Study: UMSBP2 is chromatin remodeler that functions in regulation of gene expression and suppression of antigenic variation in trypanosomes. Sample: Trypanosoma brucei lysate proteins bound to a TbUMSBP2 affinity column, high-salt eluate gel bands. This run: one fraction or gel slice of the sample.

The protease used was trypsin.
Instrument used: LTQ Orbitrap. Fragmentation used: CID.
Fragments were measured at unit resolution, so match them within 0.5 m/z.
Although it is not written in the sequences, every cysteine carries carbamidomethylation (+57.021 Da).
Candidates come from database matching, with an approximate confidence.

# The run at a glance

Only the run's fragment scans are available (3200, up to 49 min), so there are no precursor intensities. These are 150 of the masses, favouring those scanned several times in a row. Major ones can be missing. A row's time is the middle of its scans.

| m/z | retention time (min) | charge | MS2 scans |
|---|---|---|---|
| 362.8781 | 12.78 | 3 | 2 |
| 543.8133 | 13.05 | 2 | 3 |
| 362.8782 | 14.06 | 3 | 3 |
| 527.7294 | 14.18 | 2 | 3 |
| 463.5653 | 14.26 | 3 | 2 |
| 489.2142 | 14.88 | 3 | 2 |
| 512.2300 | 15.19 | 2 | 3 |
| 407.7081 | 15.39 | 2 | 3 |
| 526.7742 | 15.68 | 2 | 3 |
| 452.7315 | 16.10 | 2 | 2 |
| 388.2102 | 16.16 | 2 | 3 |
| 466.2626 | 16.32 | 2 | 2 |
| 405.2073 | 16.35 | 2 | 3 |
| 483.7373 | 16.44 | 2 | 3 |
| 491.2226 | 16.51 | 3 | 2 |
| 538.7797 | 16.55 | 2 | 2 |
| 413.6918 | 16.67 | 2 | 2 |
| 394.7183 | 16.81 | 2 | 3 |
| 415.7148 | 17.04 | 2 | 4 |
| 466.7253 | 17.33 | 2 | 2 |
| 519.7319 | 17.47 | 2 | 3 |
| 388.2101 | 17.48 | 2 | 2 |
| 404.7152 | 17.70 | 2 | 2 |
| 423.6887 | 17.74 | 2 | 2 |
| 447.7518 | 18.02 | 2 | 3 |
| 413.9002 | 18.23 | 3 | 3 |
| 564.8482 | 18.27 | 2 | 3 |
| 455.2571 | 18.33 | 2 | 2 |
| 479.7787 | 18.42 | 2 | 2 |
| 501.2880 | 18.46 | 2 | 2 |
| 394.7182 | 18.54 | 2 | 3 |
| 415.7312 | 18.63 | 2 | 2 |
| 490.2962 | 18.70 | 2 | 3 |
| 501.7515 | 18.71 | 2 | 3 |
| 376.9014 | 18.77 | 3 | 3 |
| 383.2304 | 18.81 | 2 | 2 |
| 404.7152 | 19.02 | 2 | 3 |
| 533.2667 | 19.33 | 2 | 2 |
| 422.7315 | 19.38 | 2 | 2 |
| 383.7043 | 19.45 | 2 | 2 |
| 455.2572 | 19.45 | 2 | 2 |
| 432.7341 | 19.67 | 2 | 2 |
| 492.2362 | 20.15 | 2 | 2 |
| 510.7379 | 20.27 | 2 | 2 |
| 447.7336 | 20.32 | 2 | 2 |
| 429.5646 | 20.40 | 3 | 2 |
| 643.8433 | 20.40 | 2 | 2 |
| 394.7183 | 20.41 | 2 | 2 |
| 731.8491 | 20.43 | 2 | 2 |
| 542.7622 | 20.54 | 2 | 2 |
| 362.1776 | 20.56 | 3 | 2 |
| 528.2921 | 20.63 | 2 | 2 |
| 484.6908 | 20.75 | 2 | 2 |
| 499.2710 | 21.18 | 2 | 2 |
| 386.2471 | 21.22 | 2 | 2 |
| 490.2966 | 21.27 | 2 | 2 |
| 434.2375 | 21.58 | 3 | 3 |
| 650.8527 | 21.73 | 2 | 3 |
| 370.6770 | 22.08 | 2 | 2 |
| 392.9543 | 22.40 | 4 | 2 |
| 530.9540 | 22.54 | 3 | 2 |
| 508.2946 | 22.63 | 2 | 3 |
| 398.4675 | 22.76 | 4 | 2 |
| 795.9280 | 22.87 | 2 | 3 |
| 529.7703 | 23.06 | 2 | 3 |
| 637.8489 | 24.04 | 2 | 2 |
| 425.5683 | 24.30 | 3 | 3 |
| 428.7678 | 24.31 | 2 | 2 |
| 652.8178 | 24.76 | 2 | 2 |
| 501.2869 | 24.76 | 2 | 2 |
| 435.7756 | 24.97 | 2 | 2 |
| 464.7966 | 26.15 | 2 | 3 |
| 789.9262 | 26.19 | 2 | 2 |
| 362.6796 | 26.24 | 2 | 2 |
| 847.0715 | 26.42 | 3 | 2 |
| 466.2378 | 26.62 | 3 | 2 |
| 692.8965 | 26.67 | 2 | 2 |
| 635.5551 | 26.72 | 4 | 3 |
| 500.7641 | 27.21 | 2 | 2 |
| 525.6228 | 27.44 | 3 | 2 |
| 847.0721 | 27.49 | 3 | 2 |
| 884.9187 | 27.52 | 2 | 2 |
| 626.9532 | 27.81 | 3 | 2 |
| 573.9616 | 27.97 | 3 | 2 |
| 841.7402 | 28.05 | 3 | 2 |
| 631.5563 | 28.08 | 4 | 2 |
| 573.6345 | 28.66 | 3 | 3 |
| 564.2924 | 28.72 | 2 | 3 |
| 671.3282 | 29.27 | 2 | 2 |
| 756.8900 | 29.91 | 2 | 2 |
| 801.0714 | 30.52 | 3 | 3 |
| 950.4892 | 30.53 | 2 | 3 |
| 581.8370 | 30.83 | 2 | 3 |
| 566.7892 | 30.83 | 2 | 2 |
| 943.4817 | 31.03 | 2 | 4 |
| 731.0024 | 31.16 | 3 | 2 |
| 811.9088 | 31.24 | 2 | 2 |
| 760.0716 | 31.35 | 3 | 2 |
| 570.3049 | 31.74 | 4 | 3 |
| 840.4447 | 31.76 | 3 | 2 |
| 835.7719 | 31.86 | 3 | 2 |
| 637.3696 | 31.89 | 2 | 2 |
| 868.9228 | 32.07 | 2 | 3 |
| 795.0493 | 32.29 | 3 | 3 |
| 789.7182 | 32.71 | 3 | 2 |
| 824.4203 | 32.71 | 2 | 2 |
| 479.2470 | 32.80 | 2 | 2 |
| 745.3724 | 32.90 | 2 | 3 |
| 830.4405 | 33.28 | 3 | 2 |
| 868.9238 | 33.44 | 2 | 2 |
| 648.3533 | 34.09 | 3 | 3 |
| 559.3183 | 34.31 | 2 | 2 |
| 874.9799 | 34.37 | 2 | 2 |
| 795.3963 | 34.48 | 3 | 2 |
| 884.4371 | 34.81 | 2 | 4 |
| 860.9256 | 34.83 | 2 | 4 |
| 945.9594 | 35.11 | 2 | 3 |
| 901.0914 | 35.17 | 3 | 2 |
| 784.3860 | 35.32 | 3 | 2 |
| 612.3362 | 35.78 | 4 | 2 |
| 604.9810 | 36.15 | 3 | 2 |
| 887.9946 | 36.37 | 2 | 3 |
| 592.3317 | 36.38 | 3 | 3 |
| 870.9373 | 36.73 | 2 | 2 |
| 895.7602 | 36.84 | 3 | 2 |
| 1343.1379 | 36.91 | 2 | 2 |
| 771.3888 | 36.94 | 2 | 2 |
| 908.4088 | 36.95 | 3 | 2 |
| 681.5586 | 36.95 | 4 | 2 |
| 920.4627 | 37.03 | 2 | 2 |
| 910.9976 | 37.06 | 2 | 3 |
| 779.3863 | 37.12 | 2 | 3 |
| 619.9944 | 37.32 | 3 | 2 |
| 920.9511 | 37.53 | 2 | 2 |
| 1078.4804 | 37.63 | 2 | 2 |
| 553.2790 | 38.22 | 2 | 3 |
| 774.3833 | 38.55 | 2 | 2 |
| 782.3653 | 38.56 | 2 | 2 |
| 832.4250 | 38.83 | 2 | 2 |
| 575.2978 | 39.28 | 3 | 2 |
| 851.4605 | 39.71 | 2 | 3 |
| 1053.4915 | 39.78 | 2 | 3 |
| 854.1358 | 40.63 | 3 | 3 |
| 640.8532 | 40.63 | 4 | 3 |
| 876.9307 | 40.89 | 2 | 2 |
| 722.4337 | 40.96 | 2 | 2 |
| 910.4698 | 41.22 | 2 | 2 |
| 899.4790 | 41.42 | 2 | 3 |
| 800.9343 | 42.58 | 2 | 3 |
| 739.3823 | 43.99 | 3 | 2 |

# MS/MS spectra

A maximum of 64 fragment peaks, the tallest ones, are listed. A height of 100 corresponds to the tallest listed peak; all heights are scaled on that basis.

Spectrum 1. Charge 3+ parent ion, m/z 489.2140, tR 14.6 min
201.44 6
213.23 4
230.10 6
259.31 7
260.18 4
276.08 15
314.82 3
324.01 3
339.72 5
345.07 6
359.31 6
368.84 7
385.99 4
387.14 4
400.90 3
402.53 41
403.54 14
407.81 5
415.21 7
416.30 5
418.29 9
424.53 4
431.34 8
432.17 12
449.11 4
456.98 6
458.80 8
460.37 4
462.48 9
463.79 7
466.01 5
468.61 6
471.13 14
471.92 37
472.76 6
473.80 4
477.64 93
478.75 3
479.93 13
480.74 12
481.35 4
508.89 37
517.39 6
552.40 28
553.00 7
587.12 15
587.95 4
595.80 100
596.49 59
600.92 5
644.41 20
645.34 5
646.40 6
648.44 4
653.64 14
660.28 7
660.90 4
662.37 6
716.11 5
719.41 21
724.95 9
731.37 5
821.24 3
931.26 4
Sequence: CDSSPDSAEDVRK, probability 0.99
Peak identities:
276.08  b_2
345.07  b_3-H2O
359.31  y_6 2+
402.53  y_3 or y_7 2+
432.17  b_4-H2O
460.37  y_8 2+
508.89  y_9 2+
517.39  y_4
552.40  y_10 2+
587.12  y_11-H2O 2+ or y_11-NH3 2+
595.80  y_11 2+
644.41  y_12-H2O 2+
646.40  y_5
653.64  y_12 2+
660.28  b_12 2+

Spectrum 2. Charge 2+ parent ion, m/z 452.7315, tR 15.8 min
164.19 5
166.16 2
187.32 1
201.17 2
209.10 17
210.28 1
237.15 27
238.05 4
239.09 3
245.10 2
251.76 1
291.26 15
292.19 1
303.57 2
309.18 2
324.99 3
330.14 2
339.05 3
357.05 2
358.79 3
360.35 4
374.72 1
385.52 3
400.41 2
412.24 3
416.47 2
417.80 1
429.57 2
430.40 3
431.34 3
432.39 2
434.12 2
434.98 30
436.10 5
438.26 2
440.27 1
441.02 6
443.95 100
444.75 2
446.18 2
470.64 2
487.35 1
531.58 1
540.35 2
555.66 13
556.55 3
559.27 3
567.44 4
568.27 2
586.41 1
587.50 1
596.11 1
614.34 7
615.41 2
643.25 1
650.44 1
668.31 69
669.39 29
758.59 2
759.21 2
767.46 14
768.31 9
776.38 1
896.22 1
Sequence: HVTFESGK, probability 0.99
Peak identities:
209.10  a_2
237.15  b_2
291.26  y_3
443.95  prec-H2O 2+
567.44  y_5
568.27  y_5 isotope
614.34  b_5
615.41  b_5 isotope
668.31  y_6
669.39  y_6 isotope
767.46  y_7
768.31  y_7 isotope

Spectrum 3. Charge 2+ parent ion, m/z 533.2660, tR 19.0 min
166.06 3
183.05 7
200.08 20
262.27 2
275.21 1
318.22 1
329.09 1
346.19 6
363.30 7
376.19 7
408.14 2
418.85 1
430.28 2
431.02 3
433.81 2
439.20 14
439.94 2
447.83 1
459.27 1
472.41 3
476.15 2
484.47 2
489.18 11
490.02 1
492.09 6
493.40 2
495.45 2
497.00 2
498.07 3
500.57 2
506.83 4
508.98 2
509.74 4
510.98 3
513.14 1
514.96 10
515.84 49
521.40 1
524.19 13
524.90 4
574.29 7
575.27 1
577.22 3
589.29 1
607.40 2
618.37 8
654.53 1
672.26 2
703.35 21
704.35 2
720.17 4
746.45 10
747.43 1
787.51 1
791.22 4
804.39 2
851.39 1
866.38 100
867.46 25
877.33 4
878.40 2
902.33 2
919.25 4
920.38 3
Sequence: AQYEDIAQK, probability 0.99
Peak identities:
183.05  b_2-NH3
200.08  b_2
363.30  b_3
489.18  y_8-H2O 2+ or y_8-NH3 2+
492.09  b_4
524.19  prec-H2O 2+
574.29  y_5
575.27  y_5 isotope
703.35  y_6
704.35  y_6 isotope
720.17  b_6
791.22  b_7
866.38  y_7
867.46  y_7 isotope
919.25  b_8
920.38  b_8 isotope

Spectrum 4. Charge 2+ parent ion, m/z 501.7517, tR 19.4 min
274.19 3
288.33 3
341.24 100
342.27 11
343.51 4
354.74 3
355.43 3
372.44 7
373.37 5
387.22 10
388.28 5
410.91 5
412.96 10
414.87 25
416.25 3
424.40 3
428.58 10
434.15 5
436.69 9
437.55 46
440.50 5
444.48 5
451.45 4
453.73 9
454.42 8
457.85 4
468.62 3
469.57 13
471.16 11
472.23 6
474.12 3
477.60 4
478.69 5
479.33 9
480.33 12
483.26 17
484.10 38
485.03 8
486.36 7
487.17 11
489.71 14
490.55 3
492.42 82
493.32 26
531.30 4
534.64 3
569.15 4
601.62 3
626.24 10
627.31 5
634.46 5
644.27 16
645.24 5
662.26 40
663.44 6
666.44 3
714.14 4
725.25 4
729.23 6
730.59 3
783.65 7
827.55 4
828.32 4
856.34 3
Sequence: SSVCDIPPK, probability 0.99
Peak identities:
274.19  b_3
341.24  y_3
414.87  y_7 2+
416.25  b_4-H2O
434.15  b_4
454.42  y_4
492.42  prec-H2O 2+
531.30  b_5-H2O
644.27  b_6-H2O
645.24  b_6-H2O isotope
662.26  b_6
663.44  b_6 isotope
856.34  b_8

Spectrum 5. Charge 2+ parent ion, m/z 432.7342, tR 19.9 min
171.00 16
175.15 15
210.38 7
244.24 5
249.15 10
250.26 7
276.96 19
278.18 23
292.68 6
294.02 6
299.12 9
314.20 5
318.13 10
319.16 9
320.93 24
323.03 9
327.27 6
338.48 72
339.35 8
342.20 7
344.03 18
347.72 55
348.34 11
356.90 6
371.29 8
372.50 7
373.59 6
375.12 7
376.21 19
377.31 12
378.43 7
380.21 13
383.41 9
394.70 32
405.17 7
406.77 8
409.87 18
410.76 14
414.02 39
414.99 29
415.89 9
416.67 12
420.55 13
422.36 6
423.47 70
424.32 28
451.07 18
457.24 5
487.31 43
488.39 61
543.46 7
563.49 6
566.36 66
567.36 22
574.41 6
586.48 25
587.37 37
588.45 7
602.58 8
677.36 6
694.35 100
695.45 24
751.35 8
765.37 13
Sequence: VAQDLYR, probability 0.99
Peak identities:
171.00  b_2
175.15  y_1
299.12  b_3
347.72  y_5 2+
383.41  y_6 2+
414.02  b_4
423.47  prec-H2O 2+
451.07  y_3
566.36  y_4
567.36  y_4 isotope
677.36  y_5-NH3
694.35  y_5
695.45  y_5 isotope
765.37  y_6

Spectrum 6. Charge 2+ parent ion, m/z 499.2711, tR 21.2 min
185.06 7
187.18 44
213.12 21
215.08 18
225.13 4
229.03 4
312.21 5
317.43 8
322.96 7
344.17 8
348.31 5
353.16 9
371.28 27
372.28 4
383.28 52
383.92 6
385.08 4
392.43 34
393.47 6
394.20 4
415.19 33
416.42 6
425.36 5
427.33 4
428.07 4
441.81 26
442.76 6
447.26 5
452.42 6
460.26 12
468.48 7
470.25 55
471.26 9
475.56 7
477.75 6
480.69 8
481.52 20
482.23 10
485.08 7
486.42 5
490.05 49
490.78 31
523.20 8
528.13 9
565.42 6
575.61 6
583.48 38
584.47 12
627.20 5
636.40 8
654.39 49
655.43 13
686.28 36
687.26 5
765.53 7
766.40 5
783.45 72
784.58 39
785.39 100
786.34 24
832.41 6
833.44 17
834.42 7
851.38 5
Sequence: DVEAIVSHK, probability 0.99
Peak identities:
187.18  a_2
215.08  b_2
344.17  b_3
353.16  y_3-H2O
371.28  y_3
372.28  y_3 isotope
392.43  y_7 2+
415.19  b_4
441.81  y_8 2+
470.25  y_4
471.26  y_4 isotope
490.05  prec-H2O 2+
528.13  b_5
565.42  y_5-H2O
583.48  y_5
584.47  y_5 isotope
636.40  y_6-H2O
654.39  y_6
655.43  y_6 isotope
783.45  y_7
784.58  y_7 isotope
833.44  b_8-H2O
834.42  b_8-H2O isotope
851.38  b_8

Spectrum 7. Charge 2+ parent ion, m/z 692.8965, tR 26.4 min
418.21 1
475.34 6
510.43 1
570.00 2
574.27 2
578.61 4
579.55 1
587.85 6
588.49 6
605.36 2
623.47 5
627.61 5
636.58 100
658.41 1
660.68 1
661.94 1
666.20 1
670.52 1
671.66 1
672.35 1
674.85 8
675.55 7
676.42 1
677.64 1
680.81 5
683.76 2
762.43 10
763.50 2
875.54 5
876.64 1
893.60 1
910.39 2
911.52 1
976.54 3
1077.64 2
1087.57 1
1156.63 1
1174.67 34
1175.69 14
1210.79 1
Sequence: IPPTTLSTVGSGVR, probability 0.99
Peak identities:
475.34  y_5
574.27  y_6
587.85  y_12 2+
623.47  b_6
627.61  y_13-H2O 2+
636.58  y_13 2+
675.55  y_7
676.42  y_7 isotope
762.43  y_8
763.50  y_8 isotope
875.54  y_9
876.64  y_9 isotope
976.54  y_10
1174.67  y_12
1175.69  y_12 isotope

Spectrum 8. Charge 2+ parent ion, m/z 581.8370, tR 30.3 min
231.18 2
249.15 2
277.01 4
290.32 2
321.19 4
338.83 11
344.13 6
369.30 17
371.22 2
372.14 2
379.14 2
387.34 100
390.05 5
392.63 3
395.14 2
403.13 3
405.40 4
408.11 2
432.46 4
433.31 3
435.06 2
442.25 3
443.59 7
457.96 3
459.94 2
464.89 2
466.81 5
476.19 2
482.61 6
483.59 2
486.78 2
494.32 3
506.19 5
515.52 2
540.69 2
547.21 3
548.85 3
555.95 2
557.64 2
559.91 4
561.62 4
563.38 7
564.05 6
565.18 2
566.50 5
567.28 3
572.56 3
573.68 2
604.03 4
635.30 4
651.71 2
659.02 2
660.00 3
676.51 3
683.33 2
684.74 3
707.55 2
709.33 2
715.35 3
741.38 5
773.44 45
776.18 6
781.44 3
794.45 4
Sequence: EFIPPPLPPR, probability 0.99
Peak identities:
277.01  b_2
338.83  y_6 2+
369.30  y_3
372.14  b_3-H2O
387.34  y_7 2+
390.05  b_3
676.51  y_6
773.44  y_7
794.45  b_7

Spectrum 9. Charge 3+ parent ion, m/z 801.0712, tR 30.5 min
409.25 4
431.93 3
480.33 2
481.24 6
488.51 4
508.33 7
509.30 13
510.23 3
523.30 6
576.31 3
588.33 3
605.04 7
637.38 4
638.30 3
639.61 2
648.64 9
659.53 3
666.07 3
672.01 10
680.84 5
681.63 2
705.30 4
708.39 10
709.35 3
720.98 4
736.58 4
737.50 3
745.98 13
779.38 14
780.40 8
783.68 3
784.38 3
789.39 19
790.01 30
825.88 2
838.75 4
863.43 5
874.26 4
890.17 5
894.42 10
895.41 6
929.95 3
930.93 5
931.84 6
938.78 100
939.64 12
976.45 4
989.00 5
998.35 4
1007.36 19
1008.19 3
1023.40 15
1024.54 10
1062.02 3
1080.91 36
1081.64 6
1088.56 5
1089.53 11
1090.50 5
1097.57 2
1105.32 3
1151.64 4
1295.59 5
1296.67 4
Sequence: QLFHPEQLISGKEDAANNYAR, probability 0.99
Peak identities:
409.25  y_3
508.33  b_4-H2O
509.30  b_4-NH3
510.23  b_4-NH3 isotope
523.30  y_4
576.31  y_10 2+
637.38  y_5
648.64  y_12 2+
672.01  y_18 3+
708.39  y_6
709.35  y_6 isotope
779.38  y_7
780.40  y_7 isotope
863.43  b_7-NH3
894.42  y_8
895.41  y_8 isotope
938.78  y_17 2+
976.45  b_8-NH3
1007.36  y_18 2+
1023.40  y_9
1024.54  y_9 isotope
1080.91  y_19 2+
1088.56  b_9-H2O
1089.53  b_9-NH3
1090.50  b_9-NH3 isotope
1151.64  y_10
1295.59  y_12
1296.67  y_12 isotope

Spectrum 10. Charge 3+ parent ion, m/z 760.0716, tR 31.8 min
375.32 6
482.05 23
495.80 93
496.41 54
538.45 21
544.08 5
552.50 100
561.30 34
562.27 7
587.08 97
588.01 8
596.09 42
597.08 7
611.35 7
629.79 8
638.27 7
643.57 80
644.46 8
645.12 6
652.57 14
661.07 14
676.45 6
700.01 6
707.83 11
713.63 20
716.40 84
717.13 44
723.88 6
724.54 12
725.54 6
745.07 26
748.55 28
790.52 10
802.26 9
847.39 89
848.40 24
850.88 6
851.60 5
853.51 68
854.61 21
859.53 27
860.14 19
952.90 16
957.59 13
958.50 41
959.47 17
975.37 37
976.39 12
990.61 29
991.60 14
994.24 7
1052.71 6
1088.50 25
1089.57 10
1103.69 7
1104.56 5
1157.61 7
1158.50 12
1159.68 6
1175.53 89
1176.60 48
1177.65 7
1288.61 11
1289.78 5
Sequence: RLNNILEHISIQGNDGETVR, probability 0.99
Peak identities:
375.32  y_3
495.80  b_8 2+
552.50  b_9 2+
561.30  y_5
562.27  y_5 isotope
596.09  b_10 2+
611.35  b_5
643.57  b_11-H2O 2+
645.12  y_12 2+
652.57  b_11 2+
676.45  y_6
713.63  y_13 2+
716.40  b_12 2+
724.54  b_6
725.54  b_6 isotope
745.07  b_13 2+
802.26  b_14 2+
847.39  y_8
848.40  y_8 isotope
853.51  b_7
854.61  b_7 isotope
859.53  b_15 2+
952.90  b_17 2+
975.37  y_9
976.39  y_9 isotope
990.61  b_8
991.60  b_8 isotope
1088.50  y_10
1089.57  y_10 isotope
1103.69  b_9
1104.56  b_9 isotope
1157.61  y_11-H2O
1158.50  y_11-NH3
1159.68  y_11-NH3 isotope
1175.53  y_11
1176.60  y_11 isotope
1288.61  y_12
1289.78  y_12 isotope

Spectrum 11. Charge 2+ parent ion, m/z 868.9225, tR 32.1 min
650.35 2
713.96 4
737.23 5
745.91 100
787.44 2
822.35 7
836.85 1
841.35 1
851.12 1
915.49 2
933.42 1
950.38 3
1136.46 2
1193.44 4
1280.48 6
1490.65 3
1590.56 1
Sequence: FVPISGWQGDNM[+15.9949]IEK, probability 0.99
Peak identities:
650.35  y_5
745.91  y_13 2+
787.44  b_7
822.35  y_7
915.49  b_8
950.38  y_8
1136.46  y_9
1193.44  y_10
1280.48  y_11
1490.65  y_13

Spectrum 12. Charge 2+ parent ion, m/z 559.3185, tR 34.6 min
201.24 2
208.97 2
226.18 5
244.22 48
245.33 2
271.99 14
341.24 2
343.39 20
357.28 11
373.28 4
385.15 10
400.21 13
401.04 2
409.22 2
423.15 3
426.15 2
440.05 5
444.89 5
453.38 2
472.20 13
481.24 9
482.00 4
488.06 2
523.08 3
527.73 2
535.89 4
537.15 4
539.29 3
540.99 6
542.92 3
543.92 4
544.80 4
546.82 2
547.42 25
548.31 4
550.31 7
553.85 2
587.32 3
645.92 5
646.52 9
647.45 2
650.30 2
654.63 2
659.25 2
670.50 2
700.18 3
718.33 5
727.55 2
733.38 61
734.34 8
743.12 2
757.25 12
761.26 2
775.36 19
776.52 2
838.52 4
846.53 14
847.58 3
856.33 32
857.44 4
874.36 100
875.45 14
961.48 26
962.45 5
Sequence: GVDISVFGVPK, probability 0.99
Peak identities:
226.18  y_2-H2O
244.22  y_2
271.99  b_3
343.39  y_3
357.28  a_4
385.15  b_4
400.21  y_4
401.04  y_4 isotope
472.20  b_5
481.24  y_9 2+
547.42  y_5
548.31  y_5 isotope
550.31  prec-H2O 2+
646.52  y_6
647.45  y_6 isotope
718.33  b_7
733.38  y_7
734.34  y_7 isotope
757.25  b_8-H2O
775.36  b_8
776.52  b_8 isotope
846.53  y_8
847.58  y_8 isotope
856.33  b_9-H2O
857.44  b_9-H2O isotope
874.36  b_9
875.45  b_9 isotope
961.48  y_9
962.45  y_9 isotope

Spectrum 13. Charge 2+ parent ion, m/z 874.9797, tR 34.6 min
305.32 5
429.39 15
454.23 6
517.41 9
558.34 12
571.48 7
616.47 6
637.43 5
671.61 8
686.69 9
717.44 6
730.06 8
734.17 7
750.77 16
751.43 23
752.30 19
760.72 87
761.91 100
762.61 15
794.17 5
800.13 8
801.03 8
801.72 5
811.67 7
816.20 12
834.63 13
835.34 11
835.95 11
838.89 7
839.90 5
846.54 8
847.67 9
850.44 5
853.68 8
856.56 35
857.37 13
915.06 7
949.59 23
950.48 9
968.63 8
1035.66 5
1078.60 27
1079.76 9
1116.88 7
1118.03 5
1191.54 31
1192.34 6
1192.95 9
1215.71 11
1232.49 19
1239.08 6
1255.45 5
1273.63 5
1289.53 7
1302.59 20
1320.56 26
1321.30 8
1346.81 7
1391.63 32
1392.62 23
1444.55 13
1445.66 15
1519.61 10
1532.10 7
Sequence: TQKAELEDAFVLVSAK, probability 0.99
Peak identities:
305.32  y_3
429.39  b_4
517.41  y_5
558.34  b_5
616.47  y_6
751.43  y_14-H2O 2+
760.72  y_14 2+
834.63  y_8
949.59  y_9
950.48  y_9 isotope
1078.60  y_10
1079.76  y_10 isotope
1191.54  y_11
1232.49  b_11
1302.59  y_12-H2O
1320.56  y_12
1391.63  y_13
1392.62  y_13 isotope
1444.55  b_13
1519.61  y_14

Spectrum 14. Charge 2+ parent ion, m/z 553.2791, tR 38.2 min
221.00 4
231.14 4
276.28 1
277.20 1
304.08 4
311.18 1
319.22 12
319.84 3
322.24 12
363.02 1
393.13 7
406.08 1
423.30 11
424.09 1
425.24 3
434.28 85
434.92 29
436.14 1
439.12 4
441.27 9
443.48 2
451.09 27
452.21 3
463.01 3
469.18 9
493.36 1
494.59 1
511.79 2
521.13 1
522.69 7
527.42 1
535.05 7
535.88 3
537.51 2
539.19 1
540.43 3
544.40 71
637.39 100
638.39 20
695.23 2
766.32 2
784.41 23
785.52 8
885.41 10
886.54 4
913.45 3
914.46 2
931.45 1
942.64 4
Sequence: YGTFPFAFR, probability 0.99
Peak identities:
221.00  b_2
319.22  y_5 2+
322.24  y_2 or b_3
393.13  y_3
434.28  y_7-H2O 2+
441.27  a_4
443.48  y_7 2+
451.09  b_4-H2O
452.21  b_4-H2O isotope
469.18  b_4
540.43  y_4
544.40  prec-H2O 2+
637.39  y_5
638.39  y_5 isotope
695.23  b_6-H2O
784.41  y_6 or b_7
885.41  y_7
886.54  y_7 isotope
913.45  b_8-H2O
914.46  b_8-H2O isotope
931.45  b_8
942.64  y_8

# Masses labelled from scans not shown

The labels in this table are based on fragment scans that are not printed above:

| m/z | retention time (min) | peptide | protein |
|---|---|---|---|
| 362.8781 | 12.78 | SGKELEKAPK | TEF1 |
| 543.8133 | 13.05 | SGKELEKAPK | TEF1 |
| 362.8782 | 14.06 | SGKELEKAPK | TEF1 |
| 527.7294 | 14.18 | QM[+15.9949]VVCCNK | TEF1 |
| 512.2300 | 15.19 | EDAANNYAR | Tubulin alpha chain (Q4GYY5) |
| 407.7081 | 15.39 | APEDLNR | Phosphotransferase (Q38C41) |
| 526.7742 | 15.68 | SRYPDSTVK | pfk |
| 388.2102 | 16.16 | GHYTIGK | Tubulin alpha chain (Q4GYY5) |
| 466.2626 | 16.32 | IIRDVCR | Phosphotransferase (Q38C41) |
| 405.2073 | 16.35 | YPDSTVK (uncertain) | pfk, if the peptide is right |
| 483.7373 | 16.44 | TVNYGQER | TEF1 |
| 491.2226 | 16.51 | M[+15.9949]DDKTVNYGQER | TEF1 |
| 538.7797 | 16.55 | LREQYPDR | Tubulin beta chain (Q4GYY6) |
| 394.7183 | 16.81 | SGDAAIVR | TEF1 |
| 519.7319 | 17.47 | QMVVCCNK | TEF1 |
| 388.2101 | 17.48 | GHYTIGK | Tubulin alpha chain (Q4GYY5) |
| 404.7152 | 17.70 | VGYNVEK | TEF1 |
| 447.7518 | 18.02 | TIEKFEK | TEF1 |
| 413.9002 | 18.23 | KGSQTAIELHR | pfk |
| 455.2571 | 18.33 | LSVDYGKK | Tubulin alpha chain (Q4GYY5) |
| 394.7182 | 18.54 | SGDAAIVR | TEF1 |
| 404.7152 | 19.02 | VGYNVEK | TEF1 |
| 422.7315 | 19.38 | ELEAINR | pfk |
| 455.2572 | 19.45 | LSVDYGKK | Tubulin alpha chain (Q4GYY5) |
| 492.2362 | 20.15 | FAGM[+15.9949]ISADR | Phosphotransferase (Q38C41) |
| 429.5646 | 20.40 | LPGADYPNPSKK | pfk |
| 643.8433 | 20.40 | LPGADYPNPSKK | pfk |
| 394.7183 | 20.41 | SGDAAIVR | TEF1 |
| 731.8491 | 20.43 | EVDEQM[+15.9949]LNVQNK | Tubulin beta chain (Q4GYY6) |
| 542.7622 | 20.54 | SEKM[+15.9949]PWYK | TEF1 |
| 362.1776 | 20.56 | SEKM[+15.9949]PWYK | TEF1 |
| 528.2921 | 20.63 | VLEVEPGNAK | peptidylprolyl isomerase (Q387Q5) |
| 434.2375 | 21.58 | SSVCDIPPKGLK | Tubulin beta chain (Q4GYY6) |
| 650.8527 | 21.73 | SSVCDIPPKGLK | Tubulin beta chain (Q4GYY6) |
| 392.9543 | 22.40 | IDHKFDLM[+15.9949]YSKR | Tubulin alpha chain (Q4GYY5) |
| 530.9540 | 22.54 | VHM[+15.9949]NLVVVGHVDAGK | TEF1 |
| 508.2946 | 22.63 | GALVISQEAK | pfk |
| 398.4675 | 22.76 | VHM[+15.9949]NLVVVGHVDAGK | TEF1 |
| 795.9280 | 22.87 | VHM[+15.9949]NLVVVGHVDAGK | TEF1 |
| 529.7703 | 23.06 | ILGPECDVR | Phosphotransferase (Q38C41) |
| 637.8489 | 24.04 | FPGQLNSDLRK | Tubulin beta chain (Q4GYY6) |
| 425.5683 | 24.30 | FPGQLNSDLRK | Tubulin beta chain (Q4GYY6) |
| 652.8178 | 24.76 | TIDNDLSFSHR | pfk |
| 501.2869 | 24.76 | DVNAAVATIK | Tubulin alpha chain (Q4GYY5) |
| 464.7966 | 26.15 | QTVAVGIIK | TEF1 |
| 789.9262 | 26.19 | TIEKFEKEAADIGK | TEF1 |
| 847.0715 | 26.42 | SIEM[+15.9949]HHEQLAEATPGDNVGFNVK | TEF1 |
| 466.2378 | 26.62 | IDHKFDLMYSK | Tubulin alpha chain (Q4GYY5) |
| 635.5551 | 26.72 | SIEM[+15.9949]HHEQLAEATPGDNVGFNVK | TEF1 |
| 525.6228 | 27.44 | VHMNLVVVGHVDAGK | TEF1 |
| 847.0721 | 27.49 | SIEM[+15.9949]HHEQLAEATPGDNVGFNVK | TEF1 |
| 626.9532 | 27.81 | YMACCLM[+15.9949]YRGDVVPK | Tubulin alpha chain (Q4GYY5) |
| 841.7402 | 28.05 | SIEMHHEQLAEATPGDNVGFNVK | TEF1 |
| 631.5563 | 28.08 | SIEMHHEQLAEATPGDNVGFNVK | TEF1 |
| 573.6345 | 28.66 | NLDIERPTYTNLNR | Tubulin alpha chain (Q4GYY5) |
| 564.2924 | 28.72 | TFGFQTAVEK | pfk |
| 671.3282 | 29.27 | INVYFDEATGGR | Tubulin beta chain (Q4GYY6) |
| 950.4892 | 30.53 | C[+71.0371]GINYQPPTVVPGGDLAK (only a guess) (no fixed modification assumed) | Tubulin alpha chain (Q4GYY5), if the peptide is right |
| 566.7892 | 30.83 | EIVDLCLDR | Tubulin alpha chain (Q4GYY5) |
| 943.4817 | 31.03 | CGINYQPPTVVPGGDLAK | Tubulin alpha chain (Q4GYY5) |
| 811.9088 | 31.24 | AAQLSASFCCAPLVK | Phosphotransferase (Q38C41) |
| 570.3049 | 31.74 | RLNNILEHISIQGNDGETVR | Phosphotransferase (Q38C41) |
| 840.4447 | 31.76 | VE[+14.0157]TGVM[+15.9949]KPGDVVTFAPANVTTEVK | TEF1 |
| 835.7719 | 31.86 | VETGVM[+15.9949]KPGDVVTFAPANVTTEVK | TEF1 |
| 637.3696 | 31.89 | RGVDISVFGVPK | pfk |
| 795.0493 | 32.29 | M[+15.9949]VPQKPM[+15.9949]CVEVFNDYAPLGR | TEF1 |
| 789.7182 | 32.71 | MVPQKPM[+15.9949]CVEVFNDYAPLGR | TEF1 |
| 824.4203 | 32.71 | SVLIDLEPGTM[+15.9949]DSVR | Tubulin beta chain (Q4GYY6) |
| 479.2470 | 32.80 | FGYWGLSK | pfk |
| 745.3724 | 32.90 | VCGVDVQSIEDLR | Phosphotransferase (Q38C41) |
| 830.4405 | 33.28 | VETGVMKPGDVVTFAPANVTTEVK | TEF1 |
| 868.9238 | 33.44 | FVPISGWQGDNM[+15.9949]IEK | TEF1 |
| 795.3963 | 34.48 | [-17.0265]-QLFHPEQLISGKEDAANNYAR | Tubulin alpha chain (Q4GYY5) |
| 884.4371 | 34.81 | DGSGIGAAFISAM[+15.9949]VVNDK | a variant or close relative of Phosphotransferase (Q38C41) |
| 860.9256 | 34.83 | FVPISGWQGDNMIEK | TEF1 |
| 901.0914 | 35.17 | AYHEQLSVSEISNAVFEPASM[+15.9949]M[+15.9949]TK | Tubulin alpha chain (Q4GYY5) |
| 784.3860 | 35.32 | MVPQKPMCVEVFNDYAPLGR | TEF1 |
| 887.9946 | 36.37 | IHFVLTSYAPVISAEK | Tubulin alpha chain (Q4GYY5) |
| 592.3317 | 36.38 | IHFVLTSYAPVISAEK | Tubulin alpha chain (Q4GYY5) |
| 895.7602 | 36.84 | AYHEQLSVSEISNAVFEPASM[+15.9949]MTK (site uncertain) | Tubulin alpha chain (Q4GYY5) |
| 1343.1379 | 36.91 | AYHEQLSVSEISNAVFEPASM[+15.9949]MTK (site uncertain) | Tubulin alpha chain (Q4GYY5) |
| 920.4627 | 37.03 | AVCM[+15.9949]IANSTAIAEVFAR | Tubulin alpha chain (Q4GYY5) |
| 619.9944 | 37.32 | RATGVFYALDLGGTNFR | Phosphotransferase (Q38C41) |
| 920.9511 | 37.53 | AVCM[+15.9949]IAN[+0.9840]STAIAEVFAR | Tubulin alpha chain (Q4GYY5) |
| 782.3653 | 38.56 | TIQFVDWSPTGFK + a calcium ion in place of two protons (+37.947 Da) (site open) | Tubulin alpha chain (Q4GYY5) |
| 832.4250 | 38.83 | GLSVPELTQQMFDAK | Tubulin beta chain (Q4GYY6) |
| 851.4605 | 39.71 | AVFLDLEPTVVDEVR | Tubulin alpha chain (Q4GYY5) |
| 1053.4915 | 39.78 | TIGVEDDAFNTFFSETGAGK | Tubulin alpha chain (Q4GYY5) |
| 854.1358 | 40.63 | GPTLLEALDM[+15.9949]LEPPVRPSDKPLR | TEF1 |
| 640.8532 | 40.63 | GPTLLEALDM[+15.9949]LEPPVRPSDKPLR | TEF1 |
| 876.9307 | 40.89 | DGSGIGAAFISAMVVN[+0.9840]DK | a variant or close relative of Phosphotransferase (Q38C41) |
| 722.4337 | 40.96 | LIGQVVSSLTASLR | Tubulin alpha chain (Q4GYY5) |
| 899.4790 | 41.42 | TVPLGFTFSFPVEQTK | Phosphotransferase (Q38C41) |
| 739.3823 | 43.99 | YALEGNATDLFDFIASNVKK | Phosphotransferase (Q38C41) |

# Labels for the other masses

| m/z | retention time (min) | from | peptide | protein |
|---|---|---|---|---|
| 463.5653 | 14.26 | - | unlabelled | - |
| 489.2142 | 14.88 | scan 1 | CDSSPDSAEDVRK | AHSG of Bos taurus, a contaminant |
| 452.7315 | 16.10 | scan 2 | HVTFESGK | Trypanothione reductase (Q389T8) |
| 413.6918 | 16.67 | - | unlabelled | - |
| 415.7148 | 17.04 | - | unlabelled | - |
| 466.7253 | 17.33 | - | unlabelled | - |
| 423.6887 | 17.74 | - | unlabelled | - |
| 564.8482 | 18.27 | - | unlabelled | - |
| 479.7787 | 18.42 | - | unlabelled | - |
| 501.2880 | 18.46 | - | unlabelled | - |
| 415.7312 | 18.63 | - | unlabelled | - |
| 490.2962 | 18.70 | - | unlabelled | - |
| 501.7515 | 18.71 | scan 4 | SSVCDIPPK | Tubulin beta chain (Q4GYY6) |
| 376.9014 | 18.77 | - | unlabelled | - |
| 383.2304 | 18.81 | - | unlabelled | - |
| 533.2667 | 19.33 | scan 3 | AQYEDIAQK | KRT1 of Homo sapiens (or a close relative), a contaminant |
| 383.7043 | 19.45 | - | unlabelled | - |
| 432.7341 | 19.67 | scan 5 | VAQDLYR | Tb07.22O10.840 |
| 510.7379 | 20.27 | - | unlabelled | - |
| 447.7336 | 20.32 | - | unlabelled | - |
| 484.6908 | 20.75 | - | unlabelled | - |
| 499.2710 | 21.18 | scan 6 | DVEAIVSHK | Tb06.30P15.360 |
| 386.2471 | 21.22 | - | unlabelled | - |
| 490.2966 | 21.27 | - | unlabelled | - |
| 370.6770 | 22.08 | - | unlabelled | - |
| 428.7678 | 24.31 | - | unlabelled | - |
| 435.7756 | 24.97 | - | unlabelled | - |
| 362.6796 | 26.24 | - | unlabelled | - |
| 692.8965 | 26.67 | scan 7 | IPPTTLSTVGSGVR | Tb05.28F8.230 |
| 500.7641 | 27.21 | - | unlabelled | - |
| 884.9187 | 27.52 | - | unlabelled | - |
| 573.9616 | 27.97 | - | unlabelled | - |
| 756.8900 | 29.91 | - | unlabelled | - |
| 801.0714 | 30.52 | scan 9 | QLFHPEQLISGKEDAANNYAR | Tubulin alpha chain (Q4GYY5) |
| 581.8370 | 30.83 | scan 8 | EFIPPPLPPR | Flagellum targeting protein kharon1 (Q38A80) |
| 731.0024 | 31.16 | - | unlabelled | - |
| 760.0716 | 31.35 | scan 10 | RLNNILEHISIQGNDGETVR | Phosphotransferase (Q38C41) |
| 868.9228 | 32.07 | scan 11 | FVPISGWQGDNM[+15.9949]IEK | TEF1 |
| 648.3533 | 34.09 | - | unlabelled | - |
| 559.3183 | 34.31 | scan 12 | GVDISVFGVPK | pfk |
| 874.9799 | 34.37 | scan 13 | TQKAELEDAFVLVSAK | HSP60 |
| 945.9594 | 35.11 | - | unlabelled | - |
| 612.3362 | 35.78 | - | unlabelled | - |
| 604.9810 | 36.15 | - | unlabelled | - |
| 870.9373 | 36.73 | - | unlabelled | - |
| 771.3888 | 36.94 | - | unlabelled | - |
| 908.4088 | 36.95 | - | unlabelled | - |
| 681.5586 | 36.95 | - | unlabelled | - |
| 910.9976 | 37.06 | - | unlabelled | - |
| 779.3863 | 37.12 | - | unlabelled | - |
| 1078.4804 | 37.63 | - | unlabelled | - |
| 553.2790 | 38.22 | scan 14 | YGTFPFAFR | Aminopeptidase, putative (Q387N9) |
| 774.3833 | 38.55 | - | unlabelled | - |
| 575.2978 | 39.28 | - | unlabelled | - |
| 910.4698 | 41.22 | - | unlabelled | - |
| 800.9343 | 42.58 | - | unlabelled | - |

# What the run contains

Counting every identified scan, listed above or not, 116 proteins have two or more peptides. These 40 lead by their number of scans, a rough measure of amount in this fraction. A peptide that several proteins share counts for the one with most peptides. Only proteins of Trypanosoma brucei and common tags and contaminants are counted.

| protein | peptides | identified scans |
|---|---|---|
| Elongation factor 1-alpha 1 (TEF1, P86934) | 41 | 248 |
| Tubulin alpha chain (TB927.1.2340, Q4GYY5) | 31 | 154 |
| Phosphotransferase (Tb10.70.5800, Q38C41) | 39 | 143 |
| ATP-dependent 6-phosphofructokinase (pfk, O15648) | 39 | 85 |
| Tubulin beta chain (TB927.1.2330, Q4GYY6) | 27 | 82 |
| Aminopeptidase, putative (Tb10.61.1870, Q387N9) | 23 | 40 |
| Adenosylhomocysteinase (Tb11.01.1350, Q383X0) | 23 | 36 |
| Keratin, type II cytoskeletal 1 (KRT1, P04264, Homo sapiens), a common contaminant | 25 | 32 |
| Polyadenylate-binding protein (Tb09.211.2150, Q38DU2) | 21 | 31 |
| Chaperonin HSP60, mitochondrial (HSP60, Q37683) | 19 | 30 |
| Replication protein A subunit (Tb11.01.0870, Q384B5) | 18 | 30 |
| Flagellum targeting protein kharon1 (Tb10.6k15.1500, Q38A80) | 19 | 29 |
| Trypanothione reductase (Tb10.406.0520, Q389T8) | 17 | 29 |
| Acid phosphatase, putative (Tb10.6k15.3720, Q38AR1) | 18 | 26 |
| peptidylprolyl isomerase (Tb10.61.0180, Q387Q5) | 16 | 26 |
| Mitochondrial processing peptidase, beta subunit, putative (Tb05.28F8.230, Q57W51) | 18 | 25 |
| Elongation initiation factor 2 alpha subunit, putative (Tb03.27C5.290, Q57ZM2) | 17 | 25 |
| aspartyl aminopeptidase (Tb03.3K10.500, Q57V45) | 14 | 25 |
| CCT-beta (Tb11.42.0003, Q386W9) | 17 | 23 |
| Adenylosuccinate lyase (Tb09.160.5560, Q38EJ2) | 17 | 23 |
| Cilia- and flagella-associated protein 36 (Tb10.70.1130, Q38B23) | 16 | 22 |
| Alpha-2-HS-glycoprotein (AHSG, P12763, Bos taurus), a common contaminant | 10 | 22 |
| Dihydrolipoamide acetyltransferase component of pyruvate dehydrogenase complex (Tb10.6k15.3080, Q38AK7) | 14 | 20 |
| Keratin, type I cytoskeletal 10 (KRT10, P13645, Homo sapiens), a common contaminant | 17 | 19 |
| Heat shock 70 kDa protein 4 (P11145) | 14 | 19 |
| Probable eukaryotic initiation factor 4A (Tb10.61.2130, Q388E8) | 16 | 18 |
| Peptidase M20/M25/M40, putative (Tb06.28F21.350, Q581E8) | 13 | 18 |
| Keratin, type I cytoskeletal 9 (KRT9, P35527, Homo sapiens), a common contaminant | 12 | 17 |
| Elongation factor 1 gamma, putative (Tb11.01.4750, Q382L7) | 11 | 17 |
| Elongation factor TU, putative (Tb10.389.0070, Q388R1) | 14 | 16 |
| Calreticulin (Tb08.10K10.160, Q57YU3) | 12 | 16 |
| Eukaryotic translation initiation factor 3 subunit L (Tb10.70.2570, Q38BD7) | 11 | 16 |
| Mitochondrial processing peptide beta subunit, putative (Tb09.160.3110, Q38F91) | 12 | 15 |
| Uncharacterized protein (Tb05.1P6.770, Q57ZP7) | 12 | 14 |
| Glycerol kinase, glycosomal (GK, Q9NJP9) | 11 | 13 |
| ATP synthase subunit alpha, mitochondrial (Tb427.07.7420, Q9GS23) | 11 | 12 |
| MYND-type domain-containing protein (Tb07.21H15.320, Q57XS7) | 10 | 11 |
| Probable eukaryotic initiation factor 4A (Tb10.70.3290, Q38BK1) | 10 | 11 |
| C3H1-type domain-containing protein (Tb11.46.0009, Q386W1) | 8 | 11 |
| Uncharacterized protein (Tb07.22O10.840, Q57XL0) | 9 | 10 |